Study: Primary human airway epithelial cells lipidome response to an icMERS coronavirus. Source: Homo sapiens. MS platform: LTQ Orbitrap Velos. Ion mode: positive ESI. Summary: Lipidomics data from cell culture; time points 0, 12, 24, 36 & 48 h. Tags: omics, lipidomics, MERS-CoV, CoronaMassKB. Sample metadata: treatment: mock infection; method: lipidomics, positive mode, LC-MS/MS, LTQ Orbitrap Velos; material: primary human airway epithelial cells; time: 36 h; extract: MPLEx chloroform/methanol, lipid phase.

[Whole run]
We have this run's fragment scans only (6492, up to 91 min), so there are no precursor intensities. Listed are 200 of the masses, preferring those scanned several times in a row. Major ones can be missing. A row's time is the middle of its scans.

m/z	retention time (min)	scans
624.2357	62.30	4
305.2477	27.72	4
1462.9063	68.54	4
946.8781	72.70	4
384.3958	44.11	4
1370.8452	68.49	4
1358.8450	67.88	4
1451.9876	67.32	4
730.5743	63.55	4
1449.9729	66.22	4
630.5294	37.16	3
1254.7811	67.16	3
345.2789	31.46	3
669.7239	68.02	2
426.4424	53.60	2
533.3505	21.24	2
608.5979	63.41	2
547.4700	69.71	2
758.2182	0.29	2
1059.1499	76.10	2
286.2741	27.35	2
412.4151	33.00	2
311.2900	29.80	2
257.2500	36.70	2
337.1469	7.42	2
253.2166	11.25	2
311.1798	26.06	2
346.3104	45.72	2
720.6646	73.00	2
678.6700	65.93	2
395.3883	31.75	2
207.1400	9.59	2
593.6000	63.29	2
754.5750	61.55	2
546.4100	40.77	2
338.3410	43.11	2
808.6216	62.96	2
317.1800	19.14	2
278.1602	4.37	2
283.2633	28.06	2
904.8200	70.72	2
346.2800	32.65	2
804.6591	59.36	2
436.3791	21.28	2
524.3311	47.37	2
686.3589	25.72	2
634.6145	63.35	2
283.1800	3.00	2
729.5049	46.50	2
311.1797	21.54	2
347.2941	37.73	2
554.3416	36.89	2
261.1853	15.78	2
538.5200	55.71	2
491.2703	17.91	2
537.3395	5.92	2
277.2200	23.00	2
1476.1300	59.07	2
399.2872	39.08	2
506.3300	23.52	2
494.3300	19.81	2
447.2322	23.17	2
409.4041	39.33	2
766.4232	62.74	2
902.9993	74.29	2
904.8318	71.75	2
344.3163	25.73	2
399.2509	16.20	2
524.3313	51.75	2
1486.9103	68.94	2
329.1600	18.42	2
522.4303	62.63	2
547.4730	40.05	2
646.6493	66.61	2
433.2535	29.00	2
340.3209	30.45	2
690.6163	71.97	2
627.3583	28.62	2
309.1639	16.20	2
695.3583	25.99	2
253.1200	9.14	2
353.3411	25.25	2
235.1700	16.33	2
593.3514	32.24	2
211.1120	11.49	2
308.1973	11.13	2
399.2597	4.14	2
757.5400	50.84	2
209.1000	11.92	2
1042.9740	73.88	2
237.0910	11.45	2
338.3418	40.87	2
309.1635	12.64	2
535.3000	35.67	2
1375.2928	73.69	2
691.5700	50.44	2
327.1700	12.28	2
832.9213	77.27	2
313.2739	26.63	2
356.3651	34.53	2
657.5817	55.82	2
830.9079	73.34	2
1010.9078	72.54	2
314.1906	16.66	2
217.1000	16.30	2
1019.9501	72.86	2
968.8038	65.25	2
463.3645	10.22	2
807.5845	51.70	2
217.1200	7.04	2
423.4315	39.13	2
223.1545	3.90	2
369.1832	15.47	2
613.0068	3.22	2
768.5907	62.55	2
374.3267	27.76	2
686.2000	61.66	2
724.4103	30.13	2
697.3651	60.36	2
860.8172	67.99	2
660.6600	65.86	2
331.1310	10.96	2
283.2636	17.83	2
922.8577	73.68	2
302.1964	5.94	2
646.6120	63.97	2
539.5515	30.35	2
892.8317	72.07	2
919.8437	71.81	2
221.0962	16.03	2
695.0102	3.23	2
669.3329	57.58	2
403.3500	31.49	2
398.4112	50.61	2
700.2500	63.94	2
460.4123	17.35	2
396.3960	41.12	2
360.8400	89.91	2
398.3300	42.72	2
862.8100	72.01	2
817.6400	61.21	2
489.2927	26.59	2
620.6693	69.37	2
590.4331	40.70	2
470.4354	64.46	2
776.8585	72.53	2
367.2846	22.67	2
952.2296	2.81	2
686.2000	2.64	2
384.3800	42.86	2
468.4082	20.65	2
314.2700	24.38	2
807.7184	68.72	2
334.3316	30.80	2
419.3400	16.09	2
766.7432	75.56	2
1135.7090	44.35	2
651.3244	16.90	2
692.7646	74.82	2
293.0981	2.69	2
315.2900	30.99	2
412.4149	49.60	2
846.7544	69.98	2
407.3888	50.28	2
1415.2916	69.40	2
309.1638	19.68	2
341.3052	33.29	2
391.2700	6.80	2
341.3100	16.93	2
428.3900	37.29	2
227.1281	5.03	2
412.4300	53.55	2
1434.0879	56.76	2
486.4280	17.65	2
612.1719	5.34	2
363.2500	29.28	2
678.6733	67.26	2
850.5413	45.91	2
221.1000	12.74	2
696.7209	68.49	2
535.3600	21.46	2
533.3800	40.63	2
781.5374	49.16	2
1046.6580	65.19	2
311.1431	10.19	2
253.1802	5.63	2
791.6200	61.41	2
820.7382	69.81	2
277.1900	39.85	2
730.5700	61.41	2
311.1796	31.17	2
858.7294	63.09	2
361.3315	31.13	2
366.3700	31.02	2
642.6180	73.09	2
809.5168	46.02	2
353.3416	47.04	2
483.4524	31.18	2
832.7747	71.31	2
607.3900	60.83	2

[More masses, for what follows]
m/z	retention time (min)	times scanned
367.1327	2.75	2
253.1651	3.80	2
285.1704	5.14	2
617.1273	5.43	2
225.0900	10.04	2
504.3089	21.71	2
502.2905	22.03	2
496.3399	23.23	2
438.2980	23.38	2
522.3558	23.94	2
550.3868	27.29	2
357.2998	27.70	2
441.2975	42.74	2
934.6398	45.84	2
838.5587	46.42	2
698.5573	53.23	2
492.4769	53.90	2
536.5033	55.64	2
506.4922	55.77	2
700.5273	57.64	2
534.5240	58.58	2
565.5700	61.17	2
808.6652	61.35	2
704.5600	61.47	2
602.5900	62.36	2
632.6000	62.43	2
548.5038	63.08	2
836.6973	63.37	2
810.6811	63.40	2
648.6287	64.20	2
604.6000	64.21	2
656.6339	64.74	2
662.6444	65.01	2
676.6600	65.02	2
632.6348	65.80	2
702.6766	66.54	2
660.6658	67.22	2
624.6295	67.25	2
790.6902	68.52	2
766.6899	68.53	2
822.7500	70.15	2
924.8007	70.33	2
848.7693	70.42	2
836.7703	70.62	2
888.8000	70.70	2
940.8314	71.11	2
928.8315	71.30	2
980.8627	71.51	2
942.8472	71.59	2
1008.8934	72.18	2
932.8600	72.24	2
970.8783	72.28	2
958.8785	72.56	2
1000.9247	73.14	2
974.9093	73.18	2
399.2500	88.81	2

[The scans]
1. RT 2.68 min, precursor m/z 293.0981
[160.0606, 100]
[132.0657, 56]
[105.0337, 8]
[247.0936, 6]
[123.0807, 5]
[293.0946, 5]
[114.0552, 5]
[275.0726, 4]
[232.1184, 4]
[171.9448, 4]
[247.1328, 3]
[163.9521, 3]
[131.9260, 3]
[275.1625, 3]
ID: C10H16N2O8, seen as [M+H]+; assigned to EDTA, O=C(O)CN(CCN(CC(=O)O)CC(=O)O)CC(=O)O. (p = 0.90).
Ranked candidates for C10H16N2O8 [M+H]+:
  EDTA, O=C(O)CN(CCN(CC(=O)O)CC(=O)O)CC(=O)O, p=0.90
  none of these, p=0.10
Fragment ions:
  105.0337: C7H5O+
  114.0552: C5H8NO2+
  123.0807: C8H11O+
  132.0657: C5H10NO3+
  160.0606: C6H10NO4+ (*CCN(CC(=O)O)CC(=O)O)
  247.0936: C9H15N2O6+ loss of CH2O2

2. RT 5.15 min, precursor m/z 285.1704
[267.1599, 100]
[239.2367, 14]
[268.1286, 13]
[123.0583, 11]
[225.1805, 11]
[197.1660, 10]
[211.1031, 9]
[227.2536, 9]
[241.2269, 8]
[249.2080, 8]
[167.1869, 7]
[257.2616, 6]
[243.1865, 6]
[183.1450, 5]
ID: Tentatively Dihydroartemisinin, CC1CCC2C(C)C(O)OC3OC4(C)CCC1C32OO4 (C15H24O5, [M+H]+). (p = 0.58).
Fragment ions:
  267.1599: C15H23O4+ loss of H2O

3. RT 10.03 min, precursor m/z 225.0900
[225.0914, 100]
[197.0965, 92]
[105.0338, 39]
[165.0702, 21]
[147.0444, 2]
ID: Tentatively methyl 2-hydroxy-2,2-diphenylacetate, COC(=O)C(O)(c1ccccc1)c1ccccc1 (C15H14O3, [M+H-H2O]+). (p = 0.69).
Ranked candidates for C15H14O3 [M+H-H2O]+:
  methyl 2-hydroxy-2,2-diphenylacetate, COC(=O)C(O)(c1ccccc1)c1ccccc1, p=0.69
  none of these, p=0.31
Fragment ions:
  105.0338: C7H5O+
  165.0702: C13H9+ loss of C2H4O2
  197.0965: C14H13O+ loss of CO
  225.0914: C15H13O2+ precursor

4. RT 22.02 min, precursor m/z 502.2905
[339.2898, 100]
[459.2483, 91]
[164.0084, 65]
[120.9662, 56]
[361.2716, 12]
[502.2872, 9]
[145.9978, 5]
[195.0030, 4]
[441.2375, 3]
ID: Level 3: C23H46NO7P | [M+Na]+ | LPE 18:1 or isomer.
Fragment ions:
  145.9978: C2H6NNaO3P+
  164.0084: C2H8NNaO4P+
  195.0030: C3H9NaO6P+
  339.2898: C21H39O3+
  361.2716: C21H38NaO3+
  441.2375: C21H39NaO6P+ loss of C2H7NO
  459.2483: C21H41NaO7P+ loss of C2H5N
  502.2872: C23H46NNaO7P+ precursor

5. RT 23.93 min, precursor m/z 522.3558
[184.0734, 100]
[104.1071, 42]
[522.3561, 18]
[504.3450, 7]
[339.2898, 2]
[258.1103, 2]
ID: Level 3: LPC 18:1 | C26H52NO7P | [M+H]+. The chain is known only by its carbons and double bonds.
Fragment ions:
  104.1071: C5H14NO+
  184.0734: C5H15NO4P+
  504.3450: C26H51NO6P+ loss of H2O
  522.3561: C26H53NO7P+ precursor

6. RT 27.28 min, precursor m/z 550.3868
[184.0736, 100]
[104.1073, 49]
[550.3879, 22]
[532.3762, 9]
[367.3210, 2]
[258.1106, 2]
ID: LPC 20:1, C28H56NO7P, [M+H]+; lysophosphatidylcholine by its class-specific fragments. Double-bond position and branching are not determined.
Fragment ions:
  104.1073: C5H14NO+
  184.0736: C5H15NO4P+
  532.3762: C28H55NO6P+ loss of H2O
  550.3879: C28H57NO7P+ precursor

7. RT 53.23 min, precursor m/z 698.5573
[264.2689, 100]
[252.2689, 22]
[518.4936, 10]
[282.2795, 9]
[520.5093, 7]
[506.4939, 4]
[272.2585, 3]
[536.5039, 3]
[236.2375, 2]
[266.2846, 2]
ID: HexCer 18:1;O2/16:1, C40H75NO8, [M+H]+; hexosylceramide by its class-specific fragments.
Fragment ions:
  252.2689: C17H34N+
  264.2689: C18H34N+
  282.2795: C18H36NO+
  518.4936: C34H64NO2+
  520.5093: C34H66NO2+

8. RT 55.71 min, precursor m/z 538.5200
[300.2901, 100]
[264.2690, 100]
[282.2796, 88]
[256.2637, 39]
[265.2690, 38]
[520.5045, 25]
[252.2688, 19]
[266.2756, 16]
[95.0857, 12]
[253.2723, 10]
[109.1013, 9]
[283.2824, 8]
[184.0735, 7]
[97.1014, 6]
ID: Level 3: Cer 18:1;O2/16:0 | C34H67NO3 | [M+H]+. Double-bond positions are not determined.
Fragment ions:
  95.0857: C7H11+
  97.1014: C7H13+
  109.1013: C8H13+
  252.2688: C17H34N+
  256.2637: C16H34NO+
  264.2690: C18H34N+
  282.2796: C18H36NO+
  300.2901: C18H38NO2+

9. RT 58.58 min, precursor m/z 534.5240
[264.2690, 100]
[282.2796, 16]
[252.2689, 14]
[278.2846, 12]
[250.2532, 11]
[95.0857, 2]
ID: Fragments are those of a ceramide. Mass fits Cer 18:1;O2/17:0, C35H69NO3, as [M+H-H2O]+.
Fragment ions:
  250.2532: C17H32N+
  252.2689: C17H34N+
  264.2690: C18H34N+
  278.2846: C19H36N+
  282.2796: C18H36NO+

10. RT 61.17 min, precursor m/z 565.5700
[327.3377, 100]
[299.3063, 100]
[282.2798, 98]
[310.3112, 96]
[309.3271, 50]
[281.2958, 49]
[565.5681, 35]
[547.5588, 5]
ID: [M+H]+ of C36H72N2O2; probably N-[2-(hexadecanoylamino)ethyl]octadecanamide, CCCCCCCCCCCCCCCCCC(=O)NCCNC(=O)CCCCCCCCCCCCCCC or a near isomer. (p = 0.73).
Fragment ions:
  281.2958: C18H37N2+
  282.2798: C18H36NO+
  299.3063: C18H39N2O+
  309.3271: C20H41N2+
  310.3112: C20H40NO+
  327.3377: C20H43N2O+
  547.5588: C36H71N2O+ loss of H2O
  565.5681: C36H73N2O2+ precursor

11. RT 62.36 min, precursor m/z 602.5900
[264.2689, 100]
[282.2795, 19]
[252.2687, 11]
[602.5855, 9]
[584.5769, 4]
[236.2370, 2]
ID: ceramide; Cer 18:1;O2/22:1; C40H77NO3; [M+H-H2O]+.
Fragment ions:
  252.2687: C17H34N+
  264.2689: C18H34N+
  282.2795: C18H36NO+
  602.5855: C40H76NO2+ precursor

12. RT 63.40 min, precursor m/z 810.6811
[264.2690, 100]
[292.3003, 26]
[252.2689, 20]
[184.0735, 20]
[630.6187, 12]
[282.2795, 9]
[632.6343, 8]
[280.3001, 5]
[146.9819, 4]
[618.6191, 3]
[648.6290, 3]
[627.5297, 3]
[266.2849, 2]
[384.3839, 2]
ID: [M+H]+ of HexCer 18:1;O2/24:1, C48H91NO8 (rule-based lipid annotation). Double-bond positions are not determined.
Fragment ions:
  252.2689: C17H34N+
  264.2690: C18H34N+
  280.3001: C19H38N+
  282.2795: C18H36NO+
  292.3003: C20H38N+
  630.6187: C42H80NO2+
  632.6343: C42H82NO2+

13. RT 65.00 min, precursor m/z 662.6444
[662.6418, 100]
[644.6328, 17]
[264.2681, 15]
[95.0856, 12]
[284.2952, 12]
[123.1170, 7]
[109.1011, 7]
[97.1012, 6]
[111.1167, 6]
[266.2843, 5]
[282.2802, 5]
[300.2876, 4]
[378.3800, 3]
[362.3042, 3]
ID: Fragments are those of a ceramide. Mass fits Cer 18:1;O2/25:1, C43H83NO3, as [M+H]+. Double-bond positions are not determined.
Fragment ions:
  95.0856: C7H11+
  97.1012: C7H13+
  109.1011: C8H13+
  111.1167: C8H15+
  123.1170: C9H15+
  264.2681: C18H34N+
  266.2843: C18H36N+
  282.2802: C18H36NO+
  284.2952: C18H38NO+
  362.3042: C23H40NO2+
  644.6328: C43H82NO2+ loss of H2O
  662.6418: C43H84NO3+ precursor

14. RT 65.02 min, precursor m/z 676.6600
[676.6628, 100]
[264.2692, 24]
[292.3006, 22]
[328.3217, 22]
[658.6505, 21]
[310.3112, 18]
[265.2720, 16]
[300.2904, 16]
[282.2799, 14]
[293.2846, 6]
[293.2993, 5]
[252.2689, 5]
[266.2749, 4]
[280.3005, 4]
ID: Lipid: Cer 44:2;O2 (C44H85NO3, [M+H]+).
Fragment ions:
  252.2689: C17H34N+
  264.2692: C18H34N+
  280.3005: C19H38N+
  282.2799: C18H36NO+
  292.3006: C20H38N+
  293.2846: C20H37O+
  300.2904: C18H38NO2+
  310.3112: C20H40NO+
  328.3217: C20H42NO2+
  658.6505: C44H84NO2+ loss of H2O
  676.6628: C44H86NO3+ precursor

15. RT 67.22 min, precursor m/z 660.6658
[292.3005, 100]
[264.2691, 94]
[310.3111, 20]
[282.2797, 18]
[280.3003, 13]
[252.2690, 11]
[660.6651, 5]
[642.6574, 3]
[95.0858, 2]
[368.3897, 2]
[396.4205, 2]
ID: Level 3: Cer 44:1;O2 | C44H87NO3 | [M+H-H2O]+.
Fragment ions:
  252.2690: C17H34N+
  264.2691: C18H34N+
  280.3003: C19H38N+
  282.2797: C18H36NO+
  292.3005: C20H38N+
  310.3111: C20H40NO+
  660.6651: C44H86NO2+ precursor

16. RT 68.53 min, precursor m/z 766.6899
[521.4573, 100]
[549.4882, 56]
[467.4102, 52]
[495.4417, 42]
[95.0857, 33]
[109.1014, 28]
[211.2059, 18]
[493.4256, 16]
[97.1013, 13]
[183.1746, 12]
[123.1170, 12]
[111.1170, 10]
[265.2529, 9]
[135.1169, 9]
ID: Lipid: TG 44:1 (C47H88O6, [M+NH4]+). Only the total of carbons and double bonds is known.
Fragment ions:
  95.0857: C7H11+
  97.1013: C7H13+
  109.1014: C8H13+
  111.1170: C8H15+
  123.1170: C9H15+
  135.1169: C10H15+
  183.1746: C12H23O+
  211.2059: C14H27O+
  265.2529: C18H33O+
  467.4102: C29H55O4+
  493.4256: C31H57O4+
  495.4417: C31H59O4+
  521.4573: C33H61O4+
  549.4882: C35H65O4+

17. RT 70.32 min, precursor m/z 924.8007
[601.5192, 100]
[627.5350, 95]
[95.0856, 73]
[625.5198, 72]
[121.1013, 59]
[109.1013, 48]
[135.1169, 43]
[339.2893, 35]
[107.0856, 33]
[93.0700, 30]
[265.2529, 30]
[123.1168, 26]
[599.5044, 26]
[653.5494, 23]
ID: Lipid: TG 56:6 (C59H102O6, [M+NH4]+). Sum composition; the individual chains are not resolved.
Fragment ions:
  93.0700: C7H9+
  95.0856: C7H11+
  107.0856: C8H11+
  109.1013: C8H13+
  121.1013: C9H13+
  123.1168: C9H15+
  135.1169: C10H15+
  265.2529: C18H33O+
  339.2893: C21H39O3+
  599.5044: C39H67O4+
  601.5192: C39H69O4+
  625.5198: C41H69O4+
  627.5350: C41H71O4+
  653.5494: C43H73O4+

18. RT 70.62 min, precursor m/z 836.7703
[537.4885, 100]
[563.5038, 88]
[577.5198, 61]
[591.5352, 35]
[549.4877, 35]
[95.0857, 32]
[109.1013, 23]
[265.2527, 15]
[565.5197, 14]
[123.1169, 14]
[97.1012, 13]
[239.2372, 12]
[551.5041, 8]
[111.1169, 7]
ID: Level 3: TG 49:1 | C52H98O6 | [M+NH4]+.
Fragment ions:
  95.0857: C7H11+
  97.1012: C7H13+
  109.1013: C8H13+
  111.1169: C8H15+
  123.1169: C9H15+
  239.2372: C16H31O+
  265.2527: C18H33O+
  537.4885: C34H65O4+
  549.4877: C35H65O4+
  551.5041: C35H67O4+
  563.5038: C36H67O4+
  565.5197: C36H69O4+
  577.5198: C37H69O4+
  591.5352: C38H71O4+

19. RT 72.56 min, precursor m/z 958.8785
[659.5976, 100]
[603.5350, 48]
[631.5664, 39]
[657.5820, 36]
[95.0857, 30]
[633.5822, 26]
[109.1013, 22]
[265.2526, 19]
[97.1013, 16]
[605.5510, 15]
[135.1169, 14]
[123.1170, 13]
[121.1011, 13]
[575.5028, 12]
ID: Level 3: TG 58:3 | C61H112O6 | [M+NH4]+. Only the total of carbons and double bonds is known.
Fragment ions:
  95.0857: C7H11+
  97.1013: C7H13+
  109.1013: C8H13+
  121.1011: C9H13+
  123.1170: C9H15+
  135.1169: C10H15+
  265.2526: C18H33O+
  575.5028: C37H67O4+
  603.5350: C39H71O4+
  605.5510: C39H73O4+
  631.5664: C41H75O4+
  633.5822: C41H77O4+
  657.5820: C43H77O4+
  659.5976: C43H79O4+

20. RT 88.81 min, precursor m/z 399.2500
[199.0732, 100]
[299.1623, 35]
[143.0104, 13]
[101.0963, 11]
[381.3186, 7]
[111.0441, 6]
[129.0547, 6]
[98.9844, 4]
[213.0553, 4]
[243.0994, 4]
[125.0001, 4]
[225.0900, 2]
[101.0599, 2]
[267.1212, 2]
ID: [M+H]+ of C18H39O7P. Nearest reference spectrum Tri(butoxyethyl)phosphate, P(=O)(OCCOCCCC)(OCCOCCCC)OCCOCCCC; the fit is partial, so an isomer is as likely.
Fragment ions:
  98.9844: H4O4P+
  101.0963: C6H13O+
  125.0001: C2H6O4P+
  143.0104: C2H8O5P+
  199.0732: C6H16O5P+
  225.0900: C8H18O5P+
  243.0994: C8H20O6P+
  299.1623: C12H28O6P+

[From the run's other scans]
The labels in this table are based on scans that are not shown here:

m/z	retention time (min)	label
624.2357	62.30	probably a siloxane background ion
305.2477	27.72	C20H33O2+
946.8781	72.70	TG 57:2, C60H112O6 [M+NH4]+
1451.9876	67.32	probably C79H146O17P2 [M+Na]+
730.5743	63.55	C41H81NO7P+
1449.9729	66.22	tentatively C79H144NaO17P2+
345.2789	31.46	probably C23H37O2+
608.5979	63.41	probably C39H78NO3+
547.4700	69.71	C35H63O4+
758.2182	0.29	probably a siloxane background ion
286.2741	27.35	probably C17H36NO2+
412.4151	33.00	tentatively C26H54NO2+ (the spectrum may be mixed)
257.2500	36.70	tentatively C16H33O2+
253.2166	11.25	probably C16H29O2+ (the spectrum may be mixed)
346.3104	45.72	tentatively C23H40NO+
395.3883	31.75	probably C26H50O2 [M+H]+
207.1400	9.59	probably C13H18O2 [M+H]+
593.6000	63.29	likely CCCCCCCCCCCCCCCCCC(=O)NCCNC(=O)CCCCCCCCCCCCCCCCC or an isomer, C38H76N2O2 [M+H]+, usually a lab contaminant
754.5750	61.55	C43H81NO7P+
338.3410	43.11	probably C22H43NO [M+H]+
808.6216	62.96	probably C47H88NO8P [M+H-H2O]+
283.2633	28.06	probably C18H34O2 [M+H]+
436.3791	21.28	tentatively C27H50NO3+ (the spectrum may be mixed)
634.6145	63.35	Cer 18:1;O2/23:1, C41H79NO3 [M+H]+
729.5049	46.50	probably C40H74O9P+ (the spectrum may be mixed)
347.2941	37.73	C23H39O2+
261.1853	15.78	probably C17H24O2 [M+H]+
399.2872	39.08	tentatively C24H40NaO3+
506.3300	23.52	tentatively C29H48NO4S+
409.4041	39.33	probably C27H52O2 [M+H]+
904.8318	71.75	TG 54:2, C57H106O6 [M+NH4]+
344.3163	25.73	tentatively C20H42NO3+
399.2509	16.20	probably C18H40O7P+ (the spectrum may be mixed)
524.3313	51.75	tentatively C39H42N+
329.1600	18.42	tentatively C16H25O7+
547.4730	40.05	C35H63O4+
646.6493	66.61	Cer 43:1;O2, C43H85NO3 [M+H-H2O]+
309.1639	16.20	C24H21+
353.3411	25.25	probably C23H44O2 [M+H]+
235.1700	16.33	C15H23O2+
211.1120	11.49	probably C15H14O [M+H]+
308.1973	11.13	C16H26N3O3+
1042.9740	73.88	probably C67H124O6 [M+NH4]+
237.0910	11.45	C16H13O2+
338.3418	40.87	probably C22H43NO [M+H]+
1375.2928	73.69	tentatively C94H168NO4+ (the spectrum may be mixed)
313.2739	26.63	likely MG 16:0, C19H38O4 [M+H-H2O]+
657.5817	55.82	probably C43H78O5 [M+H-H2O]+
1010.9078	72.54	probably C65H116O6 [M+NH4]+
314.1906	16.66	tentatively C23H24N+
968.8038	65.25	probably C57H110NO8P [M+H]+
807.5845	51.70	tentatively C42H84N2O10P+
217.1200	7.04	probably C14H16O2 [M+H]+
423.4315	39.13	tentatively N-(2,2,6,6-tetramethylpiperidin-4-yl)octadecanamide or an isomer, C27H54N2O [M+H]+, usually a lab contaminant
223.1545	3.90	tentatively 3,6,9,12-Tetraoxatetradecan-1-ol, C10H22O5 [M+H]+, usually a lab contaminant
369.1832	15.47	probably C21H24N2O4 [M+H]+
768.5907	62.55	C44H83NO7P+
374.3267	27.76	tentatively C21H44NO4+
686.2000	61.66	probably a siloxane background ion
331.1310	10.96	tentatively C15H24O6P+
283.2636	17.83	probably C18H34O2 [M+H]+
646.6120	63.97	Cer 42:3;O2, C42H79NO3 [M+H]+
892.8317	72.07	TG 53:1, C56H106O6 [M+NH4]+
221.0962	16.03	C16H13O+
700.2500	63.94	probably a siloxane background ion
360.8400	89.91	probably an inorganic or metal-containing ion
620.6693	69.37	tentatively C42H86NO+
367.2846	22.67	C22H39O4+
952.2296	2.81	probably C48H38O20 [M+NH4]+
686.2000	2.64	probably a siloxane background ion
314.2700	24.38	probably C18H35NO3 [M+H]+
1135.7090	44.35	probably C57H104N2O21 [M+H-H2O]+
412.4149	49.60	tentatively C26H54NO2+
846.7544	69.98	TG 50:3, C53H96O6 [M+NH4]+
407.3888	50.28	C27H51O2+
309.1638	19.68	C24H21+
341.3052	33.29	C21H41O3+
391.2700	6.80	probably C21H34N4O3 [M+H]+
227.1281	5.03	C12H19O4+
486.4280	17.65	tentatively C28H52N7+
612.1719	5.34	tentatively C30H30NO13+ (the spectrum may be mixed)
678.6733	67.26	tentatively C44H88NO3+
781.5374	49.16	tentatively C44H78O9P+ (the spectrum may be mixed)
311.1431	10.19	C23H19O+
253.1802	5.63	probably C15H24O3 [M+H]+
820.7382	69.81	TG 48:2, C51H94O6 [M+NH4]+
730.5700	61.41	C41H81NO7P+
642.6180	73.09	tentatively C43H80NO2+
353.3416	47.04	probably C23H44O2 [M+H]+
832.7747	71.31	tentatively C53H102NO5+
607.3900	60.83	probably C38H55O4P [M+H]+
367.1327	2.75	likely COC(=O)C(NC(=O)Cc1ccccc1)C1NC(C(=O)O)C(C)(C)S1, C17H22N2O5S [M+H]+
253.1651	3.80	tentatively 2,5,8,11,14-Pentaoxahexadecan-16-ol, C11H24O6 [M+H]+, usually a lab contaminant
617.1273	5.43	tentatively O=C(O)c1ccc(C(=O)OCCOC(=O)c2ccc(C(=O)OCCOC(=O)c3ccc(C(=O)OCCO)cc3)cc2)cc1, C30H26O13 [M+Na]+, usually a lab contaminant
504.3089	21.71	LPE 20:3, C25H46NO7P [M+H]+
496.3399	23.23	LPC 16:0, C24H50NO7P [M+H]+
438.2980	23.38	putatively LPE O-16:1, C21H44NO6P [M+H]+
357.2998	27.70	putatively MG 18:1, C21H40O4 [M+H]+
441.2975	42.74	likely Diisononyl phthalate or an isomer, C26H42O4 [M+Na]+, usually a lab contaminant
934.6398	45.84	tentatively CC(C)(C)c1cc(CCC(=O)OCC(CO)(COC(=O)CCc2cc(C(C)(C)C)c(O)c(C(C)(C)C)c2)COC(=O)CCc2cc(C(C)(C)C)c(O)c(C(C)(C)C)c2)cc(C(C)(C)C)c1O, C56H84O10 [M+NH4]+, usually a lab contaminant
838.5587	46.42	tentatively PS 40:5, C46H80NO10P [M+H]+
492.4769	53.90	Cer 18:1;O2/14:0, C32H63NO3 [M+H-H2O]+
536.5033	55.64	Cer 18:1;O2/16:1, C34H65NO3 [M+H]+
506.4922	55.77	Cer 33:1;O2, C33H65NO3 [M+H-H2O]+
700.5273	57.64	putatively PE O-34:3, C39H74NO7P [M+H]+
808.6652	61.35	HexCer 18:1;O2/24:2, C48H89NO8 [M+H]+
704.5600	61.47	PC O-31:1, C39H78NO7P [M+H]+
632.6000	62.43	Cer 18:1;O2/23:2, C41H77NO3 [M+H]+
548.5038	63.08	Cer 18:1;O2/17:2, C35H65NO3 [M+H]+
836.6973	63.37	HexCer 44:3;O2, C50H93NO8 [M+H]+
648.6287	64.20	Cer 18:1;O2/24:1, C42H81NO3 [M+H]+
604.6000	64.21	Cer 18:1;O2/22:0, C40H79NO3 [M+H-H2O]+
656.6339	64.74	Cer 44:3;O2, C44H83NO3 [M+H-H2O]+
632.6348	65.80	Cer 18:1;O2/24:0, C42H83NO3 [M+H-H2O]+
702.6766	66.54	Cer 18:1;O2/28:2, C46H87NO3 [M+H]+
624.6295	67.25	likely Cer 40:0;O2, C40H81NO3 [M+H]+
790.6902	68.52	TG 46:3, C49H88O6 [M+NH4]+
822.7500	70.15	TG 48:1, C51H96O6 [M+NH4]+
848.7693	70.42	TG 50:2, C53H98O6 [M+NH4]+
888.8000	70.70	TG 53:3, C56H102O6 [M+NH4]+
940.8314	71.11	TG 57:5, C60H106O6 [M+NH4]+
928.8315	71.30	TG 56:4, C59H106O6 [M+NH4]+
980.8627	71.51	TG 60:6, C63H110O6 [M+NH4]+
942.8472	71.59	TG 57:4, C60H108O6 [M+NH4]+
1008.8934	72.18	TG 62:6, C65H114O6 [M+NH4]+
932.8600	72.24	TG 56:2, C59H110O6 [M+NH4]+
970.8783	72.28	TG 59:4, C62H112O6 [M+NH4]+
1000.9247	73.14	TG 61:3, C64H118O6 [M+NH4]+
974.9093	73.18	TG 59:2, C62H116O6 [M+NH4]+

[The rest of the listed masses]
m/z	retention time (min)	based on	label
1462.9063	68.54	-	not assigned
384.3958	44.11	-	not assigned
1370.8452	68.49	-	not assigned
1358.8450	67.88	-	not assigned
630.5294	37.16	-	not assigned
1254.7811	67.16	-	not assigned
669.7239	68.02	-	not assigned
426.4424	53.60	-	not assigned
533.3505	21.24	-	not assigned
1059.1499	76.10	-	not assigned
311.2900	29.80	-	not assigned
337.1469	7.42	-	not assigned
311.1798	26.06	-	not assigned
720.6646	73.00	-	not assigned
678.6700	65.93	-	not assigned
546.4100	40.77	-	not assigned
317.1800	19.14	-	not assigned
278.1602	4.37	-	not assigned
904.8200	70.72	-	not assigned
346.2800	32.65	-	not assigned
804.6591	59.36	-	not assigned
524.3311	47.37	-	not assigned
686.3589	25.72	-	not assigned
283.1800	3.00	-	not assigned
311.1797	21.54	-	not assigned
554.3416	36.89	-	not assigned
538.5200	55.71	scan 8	Cer 18:1;O2/16:0, C34H67NO3 [M+H]+
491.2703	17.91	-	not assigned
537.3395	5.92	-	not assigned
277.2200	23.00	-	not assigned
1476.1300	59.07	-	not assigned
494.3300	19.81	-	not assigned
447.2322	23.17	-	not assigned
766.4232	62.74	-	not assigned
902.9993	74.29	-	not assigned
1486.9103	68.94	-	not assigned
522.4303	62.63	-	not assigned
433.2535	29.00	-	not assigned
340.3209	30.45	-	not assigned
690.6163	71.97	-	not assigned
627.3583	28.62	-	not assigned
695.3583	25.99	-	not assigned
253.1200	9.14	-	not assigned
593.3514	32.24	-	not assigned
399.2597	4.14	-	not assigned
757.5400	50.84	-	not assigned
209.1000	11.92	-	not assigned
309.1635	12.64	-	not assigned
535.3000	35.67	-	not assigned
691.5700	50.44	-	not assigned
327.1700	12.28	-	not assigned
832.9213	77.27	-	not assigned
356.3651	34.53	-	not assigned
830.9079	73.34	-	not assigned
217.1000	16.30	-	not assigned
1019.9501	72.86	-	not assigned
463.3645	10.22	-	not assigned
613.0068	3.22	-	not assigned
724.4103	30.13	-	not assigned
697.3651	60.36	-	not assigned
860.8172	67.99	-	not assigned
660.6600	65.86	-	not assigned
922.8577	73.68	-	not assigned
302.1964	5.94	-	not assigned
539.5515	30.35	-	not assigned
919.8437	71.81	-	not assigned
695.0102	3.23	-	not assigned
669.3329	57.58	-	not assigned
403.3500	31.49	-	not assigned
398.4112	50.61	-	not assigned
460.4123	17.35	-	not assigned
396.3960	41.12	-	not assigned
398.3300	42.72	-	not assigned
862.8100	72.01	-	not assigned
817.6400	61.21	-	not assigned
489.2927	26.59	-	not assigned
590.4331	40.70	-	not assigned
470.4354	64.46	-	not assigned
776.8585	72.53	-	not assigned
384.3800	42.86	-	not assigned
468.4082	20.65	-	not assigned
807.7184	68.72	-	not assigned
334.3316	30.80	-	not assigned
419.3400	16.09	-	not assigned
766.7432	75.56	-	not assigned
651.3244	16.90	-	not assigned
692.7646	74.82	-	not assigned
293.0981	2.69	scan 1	EDTA, C10H16N2O8 [M+H]+, usually a lab contaminant
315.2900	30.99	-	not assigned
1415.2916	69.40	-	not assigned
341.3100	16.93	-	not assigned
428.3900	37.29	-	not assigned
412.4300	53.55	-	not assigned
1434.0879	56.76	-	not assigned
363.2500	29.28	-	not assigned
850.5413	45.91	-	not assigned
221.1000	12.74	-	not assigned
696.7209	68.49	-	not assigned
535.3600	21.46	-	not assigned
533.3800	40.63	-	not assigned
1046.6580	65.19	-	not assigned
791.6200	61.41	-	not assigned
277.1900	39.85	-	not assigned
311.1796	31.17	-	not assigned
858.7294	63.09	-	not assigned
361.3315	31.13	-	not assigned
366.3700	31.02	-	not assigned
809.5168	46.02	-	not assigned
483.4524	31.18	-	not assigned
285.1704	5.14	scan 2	tentatively Dihydroartemisinin, C15H24O5 [M+H]+
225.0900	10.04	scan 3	tentatively methyl 2-hydroxy-2,2-diphenylacetate, C15H14O3 [M+H-H2O]+
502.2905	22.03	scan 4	tentatively LPE 18:1 or an isomer, C23H46NO7P [M+Na]+
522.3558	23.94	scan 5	LPC 18:1, C26H52NO7P [M+H]+
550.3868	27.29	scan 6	LPC 20:1, C28H56NO7P [M+H]+
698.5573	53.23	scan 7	HexCer 18:1;O2/16:1, C40H75NO8 [M+H]+
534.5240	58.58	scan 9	Cer 18:1;O2/17:0, C35H69NO3 [M+H-H2O]+
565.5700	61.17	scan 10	likely N-[2-(hexadecanoylamino)ethyl]octadecanamide or an isomer, C36H72N2O2 [M+H]+, usually a lab contaminant
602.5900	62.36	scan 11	Cer 18:1;O2/22:1, C40H77NO3 [M+H-H2O]+
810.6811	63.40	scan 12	HexCer 18:1;O2/24:1, C48H91NO8 [M+H]+
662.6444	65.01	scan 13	Cer 18:1;O2/25:1, C43H83NO3 [M+H]+
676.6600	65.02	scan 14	Cer 44:2;O2, C44H85NO3 [M+H]+
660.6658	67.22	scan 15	Cer 44:1;O2, C44H87NO3 [M+H-H2O]+
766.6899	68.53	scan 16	TG 44:1, C47H88O6 [M+NH4]+
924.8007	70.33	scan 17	TG 56:6, C59H102O6 [M+NH4]+
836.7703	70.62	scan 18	TG 49:1, C52H98O6 [M+NH4]+
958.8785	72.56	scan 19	TG 58:3, C61H112O6 [M+NH4]+
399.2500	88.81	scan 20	tentatively Tri(butoxyethyl)phosphate or an isomer, C18H39O7P [M+H]+, usually a lab contaminant

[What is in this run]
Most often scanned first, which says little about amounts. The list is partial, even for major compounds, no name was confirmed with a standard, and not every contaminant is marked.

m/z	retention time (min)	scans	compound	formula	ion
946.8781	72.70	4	TG 57:2	C60H112O6	[M+NH4]+
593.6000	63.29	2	likely CCCCCCCCCCCCCCCCCC(=O)NCCNC(=O)CCCCCCCCCCCCCCCCC or an isomer, usually a lab contaminant	C38H76N2O2	[M+H]+
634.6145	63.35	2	Cer 18:1;O2/23:1	C41H79NO3	[M+H]+
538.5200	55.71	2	Cer 18:1;O2/16:0	C34H67NO3	[M+H]+
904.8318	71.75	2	TG 54:2	C57H106O6	[M+NH4]+
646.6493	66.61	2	Cer 43:1;O2	C43H85NO3	[M+H-H2O]+
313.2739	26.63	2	likely MG 16:0	C19H38O4	[M+H-H2O]+
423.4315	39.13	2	tentatively N-(2,2,6,6-tetramethylpiperidin-4-yl)octadecanamide or an isomer, usually a lab contaminant	C27H54N2O	[M+H]+
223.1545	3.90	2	tentatively 3,6,9,12-Tetraoxatetradecan-1-ol, usually a lab contaminant	C10H22O5	[M+H]+
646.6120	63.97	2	Cer 42:3;O2	C42H79NO3	[M+H]+
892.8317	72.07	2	TG 53:1	C56H106O6	[M+NH4]+
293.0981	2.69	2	EDTA, usually a lab contaminant	C10H16N2O8	[M+H]+
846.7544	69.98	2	TG 50:3	C53H96O6	[M+NH4]+
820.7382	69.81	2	TG 48:2	C51H94O6	[M+NH4]+
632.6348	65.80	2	Cer 18:1;O2/24:0	C42H83NO3	[M+H-H2O]+
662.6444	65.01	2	Cer 18:1;O2/25:1	C43H83NO3	[M+H]+
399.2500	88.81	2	tentatively Tri(butoxyethyl)phosphate or an isomer, usually a lab contaminant	C18H39O7P	[M+H]+
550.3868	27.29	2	LPC 20:1	C28H56NO7P	[M+H]+
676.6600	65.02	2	Cer 44:2;O2	C44H85NO3	[M+H]+
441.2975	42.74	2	likely Diisononyl phthalate or an isomer, usually a lab contaminant	C26H42O4	[M+Na]+
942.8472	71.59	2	TG 57:4	C60H108O6	[M+NH4]+
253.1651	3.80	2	tentatively 2,5,8,11,14-Pentaoxahexadecan-16-ol, usually a lab contaminant	C11H24O6	[M+H]+
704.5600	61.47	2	PC O-31:1	C39H78NO7P	[M+H]+
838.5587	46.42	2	tentatively PS 40:5	C46H80NO10P	[M+H]+
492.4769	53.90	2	Cer 18:1;O2/14:0	C32H63NO3	[M+H-H2O]+
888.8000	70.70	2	TG 53:3	C56H102O6	[M+NH4]+
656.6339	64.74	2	Cer 44:3;O2	C44H83NO3	[M+H-H2O]+
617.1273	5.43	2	tentatively O=C(O)c1ccc(C(=O)OCCOC(=O)c2ccc(C(=O)OCCOC(=O)c3ccc(C(=O)OCCO)cc3)cc2)cc1, usually a lab contaminant	C30H26O13	[M+Na]+
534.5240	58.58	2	Cer 18:1;O2/17:0	C35H69NO3	[M+H-H2O]+
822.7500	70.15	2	TG 48:1	C51H96O6	[M+NH4]+
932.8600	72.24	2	TG 56:2	C59H110O6	[M+NH4]+
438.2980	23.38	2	putatively LPE O-16:1	C21H44NO6P	[M+H]+
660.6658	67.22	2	Cer 44:1;O2	C44H87NO3	[M+H-H2O]+
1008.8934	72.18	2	TG 62:6	C65H114O6	[M+NH4]+
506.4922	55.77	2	Cer 33:1;O2	C33H65NO3	[M+H-H2O]+
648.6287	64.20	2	Cer 18:1;O2/24:1	C42H81NO3	[M+H]+
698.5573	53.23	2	HexCer 18:1;O2/16:1	C40H75NO8	[M+H]+
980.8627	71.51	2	TG 60:6	C63H110O6	[M+NH4]+
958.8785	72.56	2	TG 58:3	C61H112O6	[M+NH4]+
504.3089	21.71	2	LPE 20:3	C25H46NO7P	[M+H]+
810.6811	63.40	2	HexCer 18:1;O2/24:1	C48H91NO8	[M+H]+
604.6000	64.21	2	Cer 18:1;O2/22:0	C40H79NO3	[M+H-H2O]+
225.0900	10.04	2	tentatively methyl 2-hydroxy-2,2-diphenylacetate	C15H14O3	[M+H-H2O]+
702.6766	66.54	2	Cer 18:1;O2/28:2	C46H87NO3	[M+H]+
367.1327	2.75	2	likely COC(=O)C(NC(=O)Cc1ccccc1)C1NC(C(=O)O)C(C)(C)S1	C17H22N2O5S	[M+H]+
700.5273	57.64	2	putatively PE O-34:3	C39H74NO7P	[M+H]+
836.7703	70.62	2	TG 49:1	C52H98O6	[M+NH4]+
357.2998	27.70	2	putatively MG 18:1	C21H40O4	[M+H]+
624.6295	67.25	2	likely Cer 40:0;O2	C40H81NO3	[M+H]+
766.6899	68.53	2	TG 44:1	C47H88O6	[M+NH4]+
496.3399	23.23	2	LPC 16:0	C24H50NO7P	[M+H]+
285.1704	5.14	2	tentatively Dihydroartemisinin	C15H24O5	[M+H]+
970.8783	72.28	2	TG 59:4	C62H112O6	[M+NH4]+
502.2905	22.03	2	tentatively LPE 18:1 or an isomer	C23H46NO7P	[M+Na]+
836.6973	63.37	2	HexCer 44:3;O2	C50H93NO8	[M+H]+
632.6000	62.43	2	Cer 18:1;O2/23:2	C41H77NO3	[M+H]+
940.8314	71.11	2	TG 57:5	C60H106O6	[M+NH4]+
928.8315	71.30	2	TG 56:4	C59H106O6	[M+NH4]+
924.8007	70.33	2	TG 56:6	C59H102O6	[M+NH4]+
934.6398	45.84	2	tentatively CC(C)(C)c1cc(CCC(=O)OCC(CO)(COC(=O)CCc2cc(C(C)(C)C)c(O)c(C(C)(C)C)c2)COC(=O)CCc2cc(C(C)(C)C)c(O)c(C(C)(C)C)c2)cc(C(C)(C)C)c1O, usually a lab contaminant	C56H84O10	[M+NH4]+
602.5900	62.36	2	Cer 18:1;O2/22:1	C40H77NO3	[M+H-H2O]+
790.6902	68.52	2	TG 46:3	C49H88O6	[M+NH4]+
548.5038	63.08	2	Cer 18:1;O2/17:2	C35H65NO3	[M+H]+
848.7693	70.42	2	TG 50:2	C53H98O6	[M+NH4]+
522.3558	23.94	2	LPC 18:1	C26H52NO7P	[M+H]+
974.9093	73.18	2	TG 59:2	C62H116O6	[M+NH4]+
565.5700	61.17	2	likely N-[2-(hexadecanoylamino)ethyl]octadecanamide or an isomer, usually a lab contaminant	C36H72N2O2	[M+H]+
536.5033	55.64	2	Cer 18:1;O2/16:1	C34H65NO3	[M+H]+
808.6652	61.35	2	HexCer 18:1;O2/24:2	C48H89NO8	[M+H]+
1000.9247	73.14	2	TG 61:3	C64H118O6	[M+NH4]+